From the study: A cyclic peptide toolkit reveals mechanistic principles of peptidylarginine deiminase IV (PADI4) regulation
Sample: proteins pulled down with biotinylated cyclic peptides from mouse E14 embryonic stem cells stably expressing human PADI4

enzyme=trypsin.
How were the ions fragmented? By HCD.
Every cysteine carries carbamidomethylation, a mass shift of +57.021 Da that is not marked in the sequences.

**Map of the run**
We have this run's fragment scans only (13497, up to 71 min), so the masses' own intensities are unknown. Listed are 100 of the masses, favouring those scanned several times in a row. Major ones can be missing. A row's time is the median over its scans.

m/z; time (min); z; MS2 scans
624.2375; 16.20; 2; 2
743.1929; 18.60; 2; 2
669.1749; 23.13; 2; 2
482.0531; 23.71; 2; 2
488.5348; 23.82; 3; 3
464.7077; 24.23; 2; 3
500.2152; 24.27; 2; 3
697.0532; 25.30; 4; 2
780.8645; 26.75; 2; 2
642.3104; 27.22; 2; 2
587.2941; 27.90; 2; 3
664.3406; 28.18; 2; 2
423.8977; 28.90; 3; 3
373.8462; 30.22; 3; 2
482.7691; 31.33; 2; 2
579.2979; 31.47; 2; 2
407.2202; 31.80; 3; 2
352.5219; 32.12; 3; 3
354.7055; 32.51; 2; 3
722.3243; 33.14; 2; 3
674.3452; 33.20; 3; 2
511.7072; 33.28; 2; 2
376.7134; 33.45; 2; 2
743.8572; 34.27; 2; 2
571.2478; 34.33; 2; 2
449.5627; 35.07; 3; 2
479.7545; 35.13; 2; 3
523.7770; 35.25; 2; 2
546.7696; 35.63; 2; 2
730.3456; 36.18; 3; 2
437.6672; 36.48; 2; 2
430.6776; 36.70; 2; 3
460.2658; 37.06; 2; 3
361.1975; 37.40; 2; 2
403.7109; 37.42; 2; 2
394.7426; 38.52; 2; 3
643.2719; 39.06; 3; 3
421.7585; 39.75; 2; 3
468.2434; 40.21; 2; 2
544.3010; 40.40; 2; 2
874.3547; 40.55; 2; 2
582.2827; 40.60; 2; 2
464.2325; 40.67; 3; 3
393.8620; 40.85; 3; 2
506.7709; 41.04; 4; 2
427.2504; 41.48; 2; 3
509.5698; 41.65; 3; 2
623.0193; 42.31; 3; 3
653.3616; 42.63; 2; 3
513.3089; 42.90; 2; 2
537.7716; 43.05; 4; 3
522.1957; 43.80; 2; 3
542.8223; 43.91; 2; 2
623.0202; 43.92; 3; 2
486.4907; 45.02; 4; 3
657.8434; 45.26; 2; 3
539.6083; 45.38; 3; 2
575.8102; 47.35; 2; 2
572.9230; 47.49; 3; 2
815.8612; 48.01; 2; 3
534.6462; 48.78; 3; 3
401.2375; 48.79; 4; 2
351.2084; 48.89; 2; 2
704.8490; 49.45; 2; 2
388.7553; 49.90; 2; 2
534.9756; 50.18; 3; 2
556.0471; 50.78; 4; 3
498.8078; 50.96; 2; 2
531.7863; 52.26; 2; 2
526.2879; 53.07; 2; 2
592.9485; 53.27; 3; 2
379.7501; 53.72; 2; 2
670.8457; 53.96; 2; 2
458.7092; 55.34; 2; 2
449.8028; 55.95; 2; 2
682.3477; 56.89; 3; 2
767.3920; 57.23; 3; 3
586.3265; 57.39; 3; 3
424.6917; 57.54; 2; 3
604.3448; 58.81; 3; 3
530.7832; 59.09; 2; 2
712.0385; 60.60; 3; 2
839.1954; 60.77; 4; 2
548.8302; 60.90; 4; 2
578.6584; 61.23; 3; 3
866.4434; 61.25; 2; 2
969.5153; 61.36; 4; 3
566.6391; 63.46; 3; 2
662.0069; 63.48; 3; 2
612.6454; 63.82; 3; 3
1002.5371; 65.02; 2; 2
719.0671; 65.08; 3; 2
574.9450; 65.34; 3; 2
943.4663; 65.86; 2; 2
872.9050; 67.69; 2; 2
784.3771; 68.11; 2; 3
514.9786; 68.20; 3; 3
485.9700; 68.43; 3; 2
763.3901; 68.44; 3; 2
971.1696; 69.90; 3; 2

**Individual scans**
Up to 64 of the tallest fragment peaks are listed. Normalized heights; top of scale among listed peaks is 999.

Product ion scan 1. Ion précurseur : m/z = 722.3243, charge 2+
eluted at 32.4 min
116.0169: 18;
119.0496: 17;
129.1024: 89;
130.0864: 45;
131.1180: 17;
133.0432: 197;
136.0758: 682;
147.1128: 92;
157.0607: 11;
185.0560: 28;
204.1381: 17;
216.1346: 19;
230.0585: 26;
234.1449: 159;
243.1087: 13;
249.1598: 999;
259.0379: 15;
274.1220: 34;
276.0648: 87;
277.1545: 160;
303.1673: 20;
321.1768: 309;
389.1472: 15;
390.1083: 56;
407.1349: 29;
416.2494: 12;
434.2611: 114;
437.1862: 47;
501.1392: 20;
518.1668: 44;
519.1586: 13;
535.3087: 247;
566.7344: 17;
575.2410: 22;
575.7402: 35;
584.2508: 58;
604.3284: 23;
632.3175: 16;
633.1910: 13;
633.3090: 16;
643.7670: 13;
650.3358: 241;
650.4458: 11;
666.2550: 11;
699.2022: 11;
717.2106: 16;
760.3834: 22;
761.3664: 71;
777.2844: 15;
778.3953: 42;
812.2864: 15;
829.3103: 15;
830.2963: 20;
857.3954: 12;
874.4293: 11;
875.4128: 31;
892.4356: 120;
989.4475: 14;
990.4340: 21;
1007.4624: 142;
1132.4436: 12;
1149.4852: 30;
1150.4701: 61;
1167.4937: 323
Peak annotations:
147.1128	y1
234.1449	y2
321.1768	y3
434.2611	y4
535.3087	y5
650.3358	y6
778.3953	y7
892.4356	y8
1007.4624	y9
1167.4937	y10
584.2508	y10²⁺
277.1545	b2
437.1862	b3
666.2550	b5
129.1024	y1-H2O
130.0864	y1-NH3
216.1346	y2-H2O
303.1673	y3-H2O
416.2494	y4-H2O
633.3090	y6-NH3
760.3834	y7-H2O
761.3664	y7-NH3
874.4293	y8-H2O
875.4128	y8-NH3
989.4475	y9-H2O
990.4340	y9-NH3
1149.4852	y10-H2O
1150.4701	y10-NH3
575.2410	y10-H2O²⁺
575.7402	y10-NH3²⁺
777.2844	b6-NH3
249.1598	a2
243.1087	int(NQ)
274.1220	int(IC)
276.0648	int(CD)
389.1472	int(ICD)
390.1083	int(CDN)
518.1668	int(CDNQ)
133.0432	Imm-C(cam)
136.0758	Imm-Y
Hits: {"YICDNQDTISSK": "99%"}

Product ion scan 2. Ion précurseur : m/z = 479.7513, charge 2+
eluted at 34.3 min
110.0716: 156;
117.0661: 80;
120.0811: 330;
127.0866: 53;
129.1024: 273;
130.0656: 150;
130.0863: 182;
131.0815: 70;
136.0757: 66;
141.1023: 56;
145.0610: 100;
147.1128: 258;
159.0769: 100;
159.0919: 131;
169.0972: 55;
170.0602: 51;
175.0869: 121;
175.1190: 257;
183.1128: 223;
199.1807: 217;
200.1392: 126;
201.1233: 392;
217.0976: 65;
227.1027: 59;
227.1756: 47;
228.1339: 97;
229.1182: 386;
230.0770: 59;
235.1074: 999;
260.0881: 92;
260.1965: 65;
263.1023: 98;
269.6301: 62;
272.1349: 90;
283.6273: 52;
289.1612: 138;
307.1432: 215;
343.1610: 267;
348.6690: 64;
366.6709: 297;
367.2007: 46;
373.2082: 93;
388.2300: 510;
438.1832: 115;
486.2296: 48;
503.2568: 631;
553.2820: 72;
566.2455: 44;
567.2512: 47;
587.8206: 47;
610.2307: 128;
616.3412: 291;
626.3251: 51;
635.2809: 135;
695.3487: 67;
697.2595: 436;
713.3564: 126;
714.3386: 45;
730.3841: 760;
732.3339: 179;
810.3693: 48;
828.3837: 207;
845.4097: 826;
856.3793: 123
Peak annotations:
175.1190	y1
289.1612	y2
388.2300	y3
503.2568	y4
616.3412	y5
730.3841	y6
845.4097	y7
229.1182	b2
343.1610	b3
272.1349	y2-NH3
486.2296	y4-NH3
713.3564	y6-NH3
828.3837	y7-NH3
201.1233	a2
200.1392	int(NL-CO)
228.1339	int(NL)
230.0770	int(DN)
Hits: {"IDNLDVNR": "99%"}

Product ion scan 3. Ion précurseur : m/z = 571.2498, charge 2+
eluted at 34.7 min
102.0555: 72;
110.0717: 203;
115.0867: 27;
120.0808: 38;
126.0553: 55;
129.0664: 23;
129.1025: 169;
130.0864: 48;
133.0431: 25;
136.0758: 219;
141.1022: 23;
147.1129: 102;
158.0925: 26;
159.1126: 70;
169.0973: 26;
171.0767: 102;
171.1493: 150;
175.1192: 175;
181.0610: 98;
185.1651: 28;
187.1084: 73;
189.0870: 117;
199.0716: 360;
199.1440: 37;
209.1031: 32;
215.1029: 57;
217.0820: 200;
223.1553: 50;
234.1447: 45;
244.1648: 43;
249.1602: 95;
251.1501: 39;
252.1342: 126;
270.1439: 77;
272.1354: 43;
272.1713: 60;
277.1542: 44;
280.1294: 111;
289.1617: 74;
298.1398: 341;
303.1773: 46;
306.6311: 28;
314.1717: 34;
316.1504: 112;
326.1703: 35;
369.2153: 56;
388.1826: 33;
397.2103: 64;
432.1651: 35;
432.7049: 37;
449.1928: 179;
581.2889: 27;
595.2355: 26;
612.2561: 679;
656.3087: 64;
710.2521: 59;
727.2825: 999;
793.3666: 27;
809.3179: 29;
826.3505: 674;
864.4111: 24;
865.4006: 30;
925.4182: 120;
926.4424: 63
Peak annotations:
175.1192	y1
289.1617	y2
449.1928	y3
612.2561	y4
306.6311	y4²⁺
727.2825	y5
826.3505	y6
925.4182	y7
217.0820	b2
316.1504	b3
158.0925	y1-NH3
272.1354	y2-NH3
432.1651	y3-NH3
710.2521	y5-NH3
809.3179	y6-NH3
199.0716	b2-H2O
298.1398	b3-H2O
397.2103	b4-H2O
102.0555	a1
189.0870	a2
159.1126	int(SV-CO)
169.0973	int(SV-H2O)
171.1493	int(VV-CO)
187.1084	int(SV)
199.1440	int(VV)
215.1029	int(VD)
314.1717	int(VVD)
133.0431	Imm-C(cam)
136.0758	Imm-Y
Hits: {"ESVVDYCNR": "99%"}

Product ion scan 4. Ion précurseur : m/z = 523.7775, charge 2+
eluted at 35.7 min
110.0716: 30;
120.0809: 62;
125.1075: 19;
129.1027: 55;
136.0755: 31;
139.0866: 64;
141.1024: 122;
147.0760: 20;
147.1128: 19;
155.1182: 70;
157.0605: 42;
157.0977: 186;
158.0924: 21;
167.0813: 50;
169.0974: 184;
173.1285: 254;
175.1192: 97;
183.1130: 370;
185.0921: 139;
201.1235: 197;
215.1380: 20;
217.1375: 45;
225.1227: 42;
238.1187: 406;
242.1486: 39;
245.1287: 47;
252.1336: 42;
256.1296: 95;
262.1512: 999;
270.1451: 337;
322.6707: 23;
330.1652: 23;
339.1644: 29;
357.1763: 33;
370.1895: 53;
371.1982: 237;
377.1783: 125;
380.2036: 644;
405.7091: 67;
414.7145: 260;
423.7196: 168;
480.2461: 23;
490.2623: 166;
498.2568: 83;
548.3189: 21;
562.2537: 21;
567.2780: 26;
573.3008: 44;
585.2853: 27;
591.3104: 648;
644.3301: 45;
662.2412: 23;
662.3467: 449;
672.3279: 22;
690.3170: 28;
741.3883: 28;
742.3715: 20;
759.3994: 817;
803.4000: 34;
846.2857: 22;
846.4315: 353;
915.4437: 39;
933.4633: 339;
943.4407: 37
Peak annotations:
175.1192	y1
262.1512	y2
377.1783	y3
490.2623	y4
591.3104	y5
662.3467	y6
759.3994	y7
380.2036	y7²⁺
846.4315	y8
423.7196	y8²⁺
933.4633	y9
201.1235	b2
158.0924	y1-NH3
573.3008	y5-H2O
644.3301	y6-H2O
322.6707	y6-H2O²⁺
741.3883	y7-H2O
742.3715	y7-NH3
371.1982	y7-H2O²⁺
414.7145	y8-H2O²⁺
183.1130	b2-H2O
270.1451	b3-H2O
173.1285	a2
141.1024	int(PA-CO)
157.0977	int(SP-CO)
167.0813	int(SP-H2O)
169.0974	int(PA)
185.0921	int(SP)
215.1380	int(TL)
238.1187	int(SPA-H2O)
256.1296	int(SPA)
330.1652	int(TLN(+0.98))
357.1763	int(SPAT)
498.2568	int(PATLN(+0.98))
585.2853	int(PATLN(+0.98)S)
Hits: {"LSSPATLN(+0.98)SR": "99%"}

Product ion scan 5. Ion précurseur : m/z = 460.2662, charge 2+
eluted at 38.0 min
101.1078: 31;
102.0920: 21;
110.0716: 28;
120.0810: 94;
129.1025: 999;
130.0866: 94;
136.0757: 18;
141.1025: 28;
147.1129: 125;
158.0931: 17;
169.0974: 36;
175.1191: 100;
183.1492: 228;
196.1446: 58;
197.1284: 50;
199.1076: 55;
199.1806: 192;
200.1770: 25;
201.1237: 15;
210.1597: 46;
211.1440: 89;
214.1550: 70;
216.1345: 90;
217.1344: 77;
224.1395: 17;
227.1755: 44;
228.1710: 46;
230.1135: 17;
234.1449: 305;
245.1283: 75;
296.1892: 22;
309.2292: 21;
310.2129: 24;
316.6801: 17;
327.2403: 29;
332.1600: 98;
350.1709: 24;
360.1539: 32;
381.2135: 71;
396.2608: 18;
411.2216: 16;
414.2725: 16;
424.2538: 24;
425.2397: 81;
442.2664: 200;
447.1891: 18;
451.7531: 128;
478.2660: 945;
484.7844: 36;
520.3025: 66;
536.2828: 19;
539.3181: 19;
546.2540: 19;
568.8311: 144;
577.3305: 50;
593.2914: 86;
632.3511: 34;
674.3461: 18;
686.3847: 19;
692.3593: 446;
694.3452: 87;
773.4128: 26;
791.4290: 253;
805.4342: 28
Peak annotations:
147.1129	y1
234.1449	y2
381.2135	y3
478.2660	y4
593.2914	y5
692.3593	y6
791.4290	y7
228.1710	b2
327.2403	b3
442.2664	b4
539.3181	b5
686.3847	b6
773.4128	b7
129.1025	y1-H2O
130.0866	y1-NH3
216.1345	y2-H2O
674.3461	y6-H2O
210.1597	b2-H2O
211.1440	b2-NH3
309.2292	b3-H2O
310.2129	b3-NH3
424.2538	b4-H2O
425.2397	b4-NH3
101.1078	a1
200.1770	a2
414.2725	a4
451.7531	precursor-NH3²⁺
217.1344	int(PF-CO)
245.1283	int(PF)
332.1600	int(PFS)
360.1539	int(DPF)
411.2216	int(VVDP)
447.1891	int(DPFS)
120.0810	Imm-F
Hits: {"KVVDPFSK": "99%"}

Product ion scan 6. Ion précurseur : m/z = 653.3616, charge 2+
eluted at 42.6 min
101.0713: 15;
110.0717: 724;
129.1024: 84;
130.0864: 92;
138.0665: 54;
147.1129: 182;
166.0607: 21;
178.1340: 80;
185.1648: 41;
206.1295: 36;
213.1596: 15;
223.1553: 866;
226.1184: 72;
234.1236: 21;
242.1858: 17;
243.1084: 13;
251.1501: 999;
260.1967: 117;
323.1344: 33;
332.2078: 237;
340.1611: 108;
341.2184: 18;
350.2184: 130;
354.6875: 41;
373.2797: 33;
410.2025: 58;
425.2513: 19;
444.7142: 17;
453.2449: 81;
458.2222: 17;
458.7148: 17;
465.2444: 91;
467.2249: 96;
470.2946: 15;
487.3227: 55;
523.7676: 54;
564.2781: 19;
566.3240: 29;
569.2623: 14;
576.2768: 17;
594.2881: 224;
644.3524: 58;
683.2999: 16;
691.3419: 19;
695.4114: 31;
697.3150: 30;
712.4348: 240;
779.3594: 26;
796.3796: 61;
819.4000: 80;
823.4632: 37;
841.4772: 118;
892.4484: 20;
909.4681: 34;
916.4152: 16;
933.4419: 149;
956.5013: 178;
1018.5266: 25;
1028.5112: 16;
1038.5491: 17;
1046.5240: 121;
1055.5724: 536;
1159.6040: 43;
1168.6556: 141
Peak annotations:
147.1129	y1
260.1967	y2
373.2797	y3
487.3227	y4
712.4348	y6
841.4772	y7
956.5013	y8
1055.5724	y9
1168.6556	y10
251.1501	b2
350.2184	b3
465.2444	b4
594.2881	b5
691.3419	b6
819.4000	b7
410.2025	b7²⁺
933.4419	b8
467.2249	b8²⁺
1046.5240	b9
523.7676	b9²⁺
1159.6040	b10
129.1024	y1-H2O
130.0864	y1-NH3
242.1858	y2-H2O
470.2946	y4-NH3
695.4114	y6-NH3
823.4632	y7-H2O
1038.5491	y9-NH3
332.2078	b3-H2O
576.2768	b5-H2O
916.4152	b8-NH3
458.2222	b8-H2O²⁺
458.7148	b8-NH3²⁺
1028.5112	b9-H2O
223.1553	a2
1018.5266	a9
644.3524	precursor-H2O²⁺
185.1648	int(LV-CO)
213.1596	int(LV)
226.1184	int(PQ)
243.1084	int(QN)
340.1611	int(PQN)
341.2184	int(NLI)
453.2449	int(PQNL)
101.0713	Imm-Q
110.0717	Imm-H
Hits: {"HLVDEPQNLIK": "99%"}

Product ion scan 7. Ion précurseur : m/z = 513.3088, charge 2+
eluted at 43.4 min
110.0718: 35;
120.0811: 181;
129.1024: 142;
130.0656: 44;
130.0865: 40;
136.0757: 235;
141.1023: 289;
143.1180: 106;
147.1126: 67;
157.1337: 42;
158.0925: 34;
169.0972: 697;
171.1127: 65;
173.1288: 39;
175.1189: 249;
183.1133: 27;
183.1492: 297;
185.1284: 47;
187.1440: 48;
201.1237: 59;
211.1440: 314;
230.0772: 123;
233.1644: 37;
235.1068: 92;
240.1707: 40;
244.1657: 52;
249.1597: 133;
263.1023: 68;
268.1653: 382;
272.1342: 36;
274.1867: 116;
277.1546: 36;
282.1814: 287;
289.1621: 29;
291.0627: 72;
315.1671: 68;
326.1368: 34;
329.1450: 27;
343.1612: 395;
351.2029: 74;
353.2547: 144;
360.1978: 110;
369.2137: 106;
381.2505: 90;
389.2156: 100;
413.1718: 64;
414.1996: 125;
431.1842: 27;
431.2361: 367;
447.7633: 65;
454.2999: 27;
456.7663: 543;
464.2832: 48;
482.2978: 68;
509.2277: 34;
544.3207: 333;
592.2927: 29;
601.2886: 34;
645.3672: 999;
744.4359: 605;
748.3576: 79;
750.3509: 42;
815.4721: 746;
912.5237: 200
Peak annotations:
175.1189	y1
289.1621	y2
360.1978	y3
431.2361	y4
544.3207	y5
645.3672	y6
744.4359	y7
815.4721	y8
912.5237	y9
456.7663	y9²⁺
211.1440	b2
282.1814	b3
381.2505	b4
482.2978	b5
158.0925	y1-NH3
272.1342	y2-NH3
447.7633	y9-H2O²⁺
464.2832	b5-H2O
183.1492	a2
353.2547	a4
454.2999	a5
141.1023	int(PA-CO)
143.1180	int(AV-CO)
157.1337	int(LA-CO)
169.0972	int(PA)
171.1127	int(AV)
173.1288	int(VT-CO)
183.1133	int(VT-H2O)
185.1284	int(LA)
201.1237	int(VT)
268.1653	int(PAV)
369.2137	int(PAVT)
Hits: {"LPAVTLAANR": "99%"}

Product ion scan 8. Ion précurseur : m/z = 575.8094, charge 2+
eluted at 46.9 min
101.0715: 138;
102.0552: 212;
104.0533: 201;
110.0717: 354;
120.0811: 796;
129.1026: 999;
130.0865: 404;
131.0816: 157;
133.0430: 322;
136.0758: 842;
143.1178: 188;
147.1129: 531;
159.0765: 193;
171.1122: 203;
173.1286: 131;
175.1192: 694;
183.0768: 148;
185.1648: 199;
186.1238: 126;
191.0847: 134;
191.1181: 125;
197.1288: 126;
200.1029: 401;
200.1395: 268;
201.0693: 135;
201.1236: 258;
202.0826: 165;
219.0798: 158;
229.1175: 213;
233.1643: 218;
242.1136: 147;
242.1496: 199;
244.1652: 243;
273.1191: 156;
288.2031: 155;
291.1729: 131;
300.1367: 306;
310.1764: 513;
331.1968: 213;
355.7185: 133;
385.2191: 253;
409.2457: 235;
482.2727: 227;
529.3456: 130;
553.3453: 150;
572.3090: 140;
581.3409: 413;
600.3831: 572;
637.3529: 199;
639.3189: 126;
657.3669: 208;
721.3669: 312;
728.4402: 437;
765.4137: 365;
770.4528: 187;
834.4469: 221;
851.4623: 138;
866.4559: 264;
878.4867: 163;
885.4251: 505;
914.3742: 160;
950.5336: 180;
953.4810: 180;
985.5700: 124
Peak annotations:
147.1129	y1
310.1764	y2
409.2457	y3
637.3529	y5
765.4137	y6
159.0765	b2
273.1191	b3
129.1026	y1-H2O
130.0865	y1-NH3
131.0816	a2
101.0715	Imm-Q
136.0758	Imm-Y
Hits: {"ASNLQDLVYK": "99%"}

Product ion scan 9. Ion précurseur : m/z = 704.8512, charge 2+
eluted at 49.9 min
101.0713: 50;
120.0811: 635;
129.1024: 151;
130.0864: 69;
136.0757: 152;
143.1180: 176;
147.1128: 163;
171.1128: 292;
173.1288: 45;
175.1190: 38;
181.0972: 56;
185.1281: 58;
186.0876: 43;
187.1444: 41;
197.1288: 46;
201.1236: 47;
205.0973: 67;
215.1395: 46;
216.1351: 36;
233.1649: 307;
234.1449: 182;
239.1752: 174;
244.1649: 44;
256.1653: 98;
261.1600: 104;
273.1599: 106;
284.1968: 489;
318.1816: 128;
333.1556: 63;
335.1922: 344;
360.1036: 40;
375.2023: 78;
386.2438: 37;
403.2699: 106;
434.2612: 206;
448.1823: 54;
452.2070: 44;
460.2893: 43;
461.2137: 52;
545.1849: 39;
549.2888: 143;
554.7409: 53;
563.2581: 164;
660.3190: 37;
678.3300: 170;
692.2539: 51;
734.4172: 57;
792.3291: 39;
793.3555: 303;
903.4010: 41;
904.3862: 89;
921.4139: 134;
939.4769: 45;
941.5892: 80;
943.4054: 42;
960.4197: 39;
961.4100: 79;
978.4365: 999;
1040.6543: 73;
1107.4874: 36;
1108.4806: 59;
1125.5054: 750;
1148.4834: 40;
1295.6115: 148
Peak annotations:
147.1128	y1
234.1449	y2
335.1922	y3
434.2612	y4
549.2888	y5
678.3300	y6
793.3555	y7
921.4139	y8
461.2137	y8²⁺
978.4365	y9
1125.5054	y10
563.2581	y10²⁺
1295.6115	y12
171.1128	b2
284.1968	b3
129.1024	y1-H2O
130.0864	y1-NH3
216.1351	y2-H2O
660.3190	y6-H2O
903.4010	y8-H2O
904.3862	y8-NH3
452.2070	y8-H2O²⁺
960.4197	y9-H2O
961.4100	y9-NH3
1107.4874	y10-H2O
1108.4806	y10-NH3
554.7409	y10-NH3²⁺
143.1180	a2
173.1288	int(VT-CO)
186.0876	int(GQ)
201.1236	int(VT)
205.0973	int(FG)
233.1649	int(IF-CO)
261.1600	int(IF)
318.1816	int(GIF)
333.1556	int(FGQ)
360.1036	int(DED)
375.2023	int(GIFG)
448.1823	int(FGQD)
101.0713	Imm-Q
120.0811	Imm-F
Hits: {"IGIFGQDEDVTSK": "99%"}

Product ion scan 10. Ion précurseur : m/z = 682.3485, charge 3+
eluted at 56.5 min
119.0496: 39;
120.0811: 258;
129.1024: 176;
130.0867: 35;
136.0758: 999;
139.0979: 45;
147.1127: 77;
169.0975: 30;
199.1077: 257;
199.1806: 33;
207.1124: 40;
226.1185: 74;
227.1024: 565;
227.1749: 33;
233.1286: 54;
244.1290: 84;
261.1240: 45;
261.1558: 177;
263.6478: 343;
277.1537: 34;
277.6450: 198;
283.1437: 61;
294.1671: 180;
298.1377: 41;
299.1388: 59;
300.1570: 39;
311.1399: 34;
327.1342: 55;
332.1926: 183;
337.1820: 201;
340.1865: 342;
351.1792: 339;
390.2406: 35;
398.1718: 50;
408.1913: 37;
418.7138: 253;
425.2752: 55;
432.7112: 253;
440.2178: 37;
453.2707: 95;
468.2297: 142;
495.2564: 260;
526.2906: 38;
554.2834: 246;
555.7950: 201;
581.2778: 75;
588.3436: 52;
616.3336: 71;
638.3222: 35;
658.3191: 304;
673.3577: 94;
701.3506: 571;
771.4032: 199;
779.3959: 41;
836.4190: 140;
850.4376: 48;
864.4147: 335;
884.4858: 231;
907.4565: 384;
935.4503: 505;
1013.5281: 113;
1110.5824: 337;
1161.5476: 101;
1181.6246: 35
Peak annotations:
147.1127	y1
261.1558	y2
332.1926	y3
495.2564	y4
658.3191	y5
771.4032	y6
884.4858	y7
1013.5281	y8
1110.5824	y9
555.7950	y9²⁺
1181.6246	y10
294.1671	b2
554.2834	b4
277.6450	b4²⁺
701.3506	b5
351.1792	b5²⁺
864.4147	b6
432.7112	b6²⁺
935.4503	b7
468.2297	b7²⁺
1161.5476	b9
581.2778	b9²⁺
129.1024	y1-H2O
130.0867	y1-NH3
244.1290	y2-NH3
526.2906	a4
673.3577	a5
836.4190	a6
907.4565	a7
169.0975	int(AP)
199.1077	int(PE-CO)
199.1806	int(LL-CO)
227.1024	int(PE)
227.1749	int(LL)
233.1286	int(PY-CO)
261.1240	int(PY)
277.1537	int(LY)
283.1437	int(YF-CO)
298.1377	int(APE)
299.1388	int(YY-CO)
311.1399	int(YF)
327.1342	int(YY)
340.1865	int(PEL)
390.2406	int(LLY)
398.1718	int(YYA)
408.1913	int(PYF)
440.2178	int(LYY)
453.2707	int(PELL)
616.3336	int(PELLY)
779.3959	int(PELLYY)
120.0811	Imm-F
136.0758	Imm-Y
Hits: {"RHPYFYAPELLYYANK": "99%"}

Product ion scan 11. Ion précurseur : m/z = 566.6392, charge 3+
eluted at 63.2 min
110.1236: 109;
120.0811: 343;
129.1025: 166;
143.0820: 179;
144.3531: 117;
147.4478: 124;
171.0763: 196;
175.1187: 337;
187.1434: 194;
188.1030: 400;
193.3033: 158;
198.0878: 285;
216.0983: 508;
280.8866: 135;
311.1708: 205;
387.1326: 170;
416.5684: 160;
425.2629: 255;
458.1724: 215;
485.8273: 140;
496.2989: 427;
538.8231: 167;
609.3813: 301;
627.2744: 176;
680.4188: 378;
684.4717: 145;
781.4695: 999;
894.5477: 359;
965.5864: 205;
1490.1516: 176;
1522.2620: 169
Peak annotations:
175.1187	y1
425.2629	y3
496.2989	y4
609.3813	y5
680.4188	y6
781.4695	y7
894.5477	y8
965.5864	y9
216.0983	b2
198.0878	b2-H2O
311.1708	b3-H2O
188.1030	a2
Hits: {"NTIEM(+15.99)QAITALAHLR": "99%"}

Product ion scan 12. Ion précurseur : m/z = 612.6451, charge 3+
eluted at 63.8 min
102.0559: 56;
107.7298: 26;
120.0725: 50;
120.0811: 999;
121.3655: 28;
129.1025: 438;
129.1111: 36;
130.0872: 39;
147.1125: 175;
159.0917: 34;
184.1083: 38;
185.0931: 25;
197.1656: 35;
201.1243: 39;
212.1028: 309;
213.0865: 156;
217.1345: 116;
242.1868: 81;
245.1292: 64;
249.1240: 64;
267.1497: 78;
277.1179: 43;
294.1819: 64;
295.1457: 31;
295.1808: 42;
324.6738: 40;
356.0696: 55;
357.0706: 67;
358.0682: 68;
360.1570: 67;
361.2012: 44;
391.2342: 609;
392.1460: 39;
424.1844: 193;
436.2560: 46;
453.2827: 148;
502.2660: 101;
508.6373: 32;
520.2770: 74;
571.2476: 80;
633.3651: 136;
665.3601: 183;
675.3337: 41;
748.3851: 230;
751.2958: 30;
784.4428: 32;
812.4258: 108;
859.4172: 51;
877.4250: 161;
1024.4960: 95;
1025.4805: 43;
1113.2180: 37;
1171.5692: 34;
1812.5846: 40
Peak annotations:
147.1125	y1
294.1819	y2
391.2342	y3
520.2770	y4
633.3651	y5
748.3851	y6
877.4250	y7
1024.4960	y8
1171.5692	y9
242.1868	b2
453.2827	b4
665.3601	b6
812.4258	b7
129.1025	y1-H2O
130.0872	y1-NH3
502.2660	y4-H2O
859.4172	y7-H2O
436.2560	b4-NH3
324.6738	b6-NH3²⁺
184.1083	int(PN-CO)
185.0931	int(PD-CO)
212.1028	int(PN)
213.0865	int(PD)
217.1345	int(PF-CO)
245.1292	int(PF)
249.1240	int(FE-CO)
267.1497	int(FF-CO)
277.1179	int(FE)
295.1457	int(FF)
360.1570	int(PDF)
392.1460	int(FED)
424.1844	int(FFE)
571.2476	int(PNPDF)
751.2958	int(PDFFED)
102.0559	Imm-E
120.0811	Imm-F
Hits: {"KIPNPDFFEDLEPFK": "99%"}

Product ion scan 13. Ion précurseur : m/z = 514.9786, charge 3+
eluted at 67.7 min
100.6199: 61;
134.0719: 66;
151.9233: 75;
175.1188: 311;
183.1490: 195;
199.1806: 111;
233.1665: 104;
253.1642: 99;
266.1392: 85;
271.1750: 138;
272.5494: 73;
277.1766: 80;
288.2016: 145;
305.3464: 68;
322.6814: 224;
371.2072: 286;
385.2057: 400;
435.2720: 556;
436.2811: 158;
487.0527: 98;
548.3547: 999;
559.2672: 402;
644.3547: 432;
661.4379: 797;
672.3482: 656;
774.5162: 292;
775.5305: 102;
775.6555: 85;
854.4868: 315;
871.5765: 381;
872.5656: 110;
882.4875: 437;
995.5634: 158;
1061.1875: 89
Peak annotations:
175.1188	y1
288.2016	y2
435.2720	y3
548.3547	y4
661.4379	y5
774.5162	y6
871.5765	y7
559.2672	b4
672.3482	b5
385.2057	b6²⁺
882.4875	b7
995.5634	b8
271.1750	y2-NH3
253.1642	b2-NH3
644.3547	a5
854.4868	a7
Hits: {"LRECLPLIIFLR": "99%"}

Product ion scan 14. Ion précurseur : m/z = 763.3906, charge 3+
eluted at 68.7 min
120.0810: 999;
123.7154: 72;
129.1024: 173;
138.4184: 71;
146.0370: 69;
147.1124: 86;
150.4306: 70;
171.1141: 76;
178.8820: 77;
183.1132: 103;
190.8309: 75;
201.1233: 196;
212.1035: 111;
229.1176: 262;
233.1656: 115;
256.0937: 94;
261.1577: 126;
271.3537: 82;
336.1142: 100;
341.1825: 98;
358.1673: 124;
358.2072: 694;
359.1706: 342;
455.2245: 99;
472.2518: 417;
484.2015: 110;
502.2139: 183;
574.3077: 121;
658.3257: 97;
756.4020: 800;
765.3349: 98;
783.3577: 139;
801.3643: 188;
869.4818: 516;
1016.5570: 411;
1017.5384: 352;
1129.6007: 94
Peak annotations:
147.1124	y1
261.1577	y2
358.2072	y3
472.2518	y4
756.4020	y7
869.4818	y8
1016.5570	y9
229.1176	b2
502.2139	b5
801.3643	b8
129.1024	y1-H2O
341.1825	y3-NH3
455.2245	y4-NH3
484.2015	b5-H2O
783.3577	b8-H2O
201.1233	a2
171.1141	int(IG)
212.1035	int(NP)
359.1706	int(PFN)
120.0810	Imm-F
Hits: {"VEGSEPTTPFNLFIGNLNPNK": "99%"}

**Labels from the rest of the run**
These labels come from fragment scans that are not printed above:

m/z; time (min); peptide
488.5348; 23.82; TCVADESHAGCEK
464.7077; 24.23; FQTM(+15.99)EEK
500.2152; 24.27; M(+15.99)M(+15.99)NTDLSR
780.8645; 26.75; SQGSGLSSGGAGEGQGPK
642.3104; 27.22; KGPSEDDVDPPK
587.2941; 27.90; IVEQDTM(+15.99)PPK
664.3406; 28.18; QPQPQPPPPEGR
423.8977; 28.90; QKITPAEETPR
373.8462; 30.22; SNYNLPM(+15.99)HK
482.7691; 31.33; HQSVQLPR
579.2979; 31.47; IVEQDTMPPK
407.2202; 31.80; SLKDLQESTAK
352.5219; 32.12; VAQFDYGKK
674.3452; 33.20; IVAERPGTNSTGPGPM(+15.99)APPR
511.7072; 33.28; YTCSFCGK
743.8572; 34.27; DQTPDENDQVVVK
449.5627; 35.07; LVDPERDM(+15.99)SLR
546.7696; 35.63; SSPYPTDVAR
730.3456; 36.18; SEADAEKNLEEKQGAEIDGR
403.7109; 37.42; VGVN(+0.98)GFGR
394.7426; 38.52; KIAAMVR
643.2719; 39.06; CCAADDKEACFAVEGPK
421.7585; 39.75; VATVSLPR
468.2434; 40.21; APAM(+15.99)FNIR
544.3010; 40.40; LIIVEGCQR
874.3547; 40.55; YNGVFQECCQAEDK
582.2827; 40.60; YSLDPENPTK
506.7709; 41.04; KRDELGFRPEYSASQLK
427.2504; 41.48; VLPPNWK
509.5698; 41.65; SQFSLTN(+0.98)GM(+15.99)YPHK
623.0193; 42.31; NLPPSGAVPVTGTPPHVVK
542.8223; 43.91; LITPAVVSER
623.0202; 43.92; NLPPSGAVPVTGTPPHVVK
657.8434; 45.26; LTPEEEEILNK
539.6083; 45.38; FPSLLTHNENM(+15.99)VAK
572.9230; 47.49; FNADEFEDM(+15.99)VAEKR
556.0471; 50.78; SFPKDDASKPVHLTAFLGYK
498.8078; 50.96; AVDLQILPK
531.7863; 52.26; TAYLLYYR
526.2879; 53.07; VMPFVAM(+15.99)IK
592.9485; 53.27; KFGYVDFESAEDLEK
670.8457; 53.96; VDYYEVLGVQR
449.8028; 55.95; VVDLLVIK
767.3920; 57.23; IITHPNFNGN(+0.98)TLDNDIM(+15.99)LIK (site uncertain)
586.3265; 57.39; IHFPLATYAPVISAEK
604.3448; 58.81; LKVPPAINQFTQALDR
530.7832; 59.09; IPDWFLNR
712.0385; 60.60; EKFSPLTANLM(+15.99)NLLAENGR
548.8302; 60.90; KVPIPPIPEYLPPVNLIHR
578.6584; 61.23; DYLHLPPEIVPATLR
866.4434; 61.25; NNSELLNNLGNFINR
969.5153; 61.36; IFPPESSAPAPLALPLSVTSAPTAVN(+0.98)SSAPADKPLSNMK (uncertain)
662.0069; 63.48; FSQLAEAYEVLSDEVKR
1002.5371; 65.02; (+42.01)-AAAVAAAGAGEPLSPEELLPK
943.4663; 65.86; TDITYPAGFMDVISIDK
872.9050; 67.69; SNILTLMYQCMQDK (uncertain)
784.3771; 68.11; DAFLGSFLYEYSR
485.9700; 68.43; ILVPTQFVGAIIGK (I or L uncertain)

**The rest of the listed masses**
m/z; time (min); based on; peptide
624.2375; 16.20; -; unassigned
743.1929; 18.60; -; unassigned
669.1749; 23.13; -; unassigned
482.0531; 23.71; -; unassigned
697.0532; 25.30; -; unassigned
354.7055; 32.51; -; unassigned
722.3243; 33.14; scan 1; YICDNQDTISSK
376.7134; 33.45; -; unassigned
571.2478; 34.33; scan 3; ESVVDYCNR
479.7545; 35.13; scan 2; IDNLDVNR
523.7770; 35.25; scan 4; LSSPATLN(+0.98)SR
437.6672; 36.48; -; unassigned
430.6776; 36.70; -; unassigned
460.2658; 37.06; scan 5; KVVDPFSK
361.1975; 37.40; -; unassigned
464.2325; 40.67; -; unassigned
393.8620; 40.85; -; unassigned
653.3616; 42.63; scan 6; HLVDEPQNLIK
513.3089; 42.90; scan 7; LPAVTLAANR
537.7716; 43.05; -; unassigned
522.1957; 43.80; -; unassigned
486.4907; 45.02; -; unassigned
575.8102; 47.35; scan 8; ASNLQDLVYK
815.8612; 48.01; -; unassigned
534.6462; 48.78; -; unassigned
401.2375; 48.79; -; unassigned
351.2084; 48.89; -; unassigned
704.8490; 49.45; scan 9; IGIFGQDEDVTSK
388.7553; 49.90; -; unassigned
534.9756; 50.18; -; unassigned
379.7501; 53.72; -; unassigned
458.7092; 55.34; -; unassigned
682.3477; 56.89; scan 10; RHPYFYAPELLYYANK
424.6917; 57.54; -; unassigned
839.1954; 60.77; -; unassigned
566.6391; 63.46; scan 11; NTIEM(+15.99)QAITALAHLR
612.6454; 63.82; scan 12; KIPNPDFFEDLEPFK
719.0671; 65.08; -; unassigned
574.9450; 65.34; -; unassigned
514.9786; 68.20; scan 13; LRECLPLIIFLR
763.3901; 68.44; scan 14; VEGSEPTTPFNLFIGNLNPNK
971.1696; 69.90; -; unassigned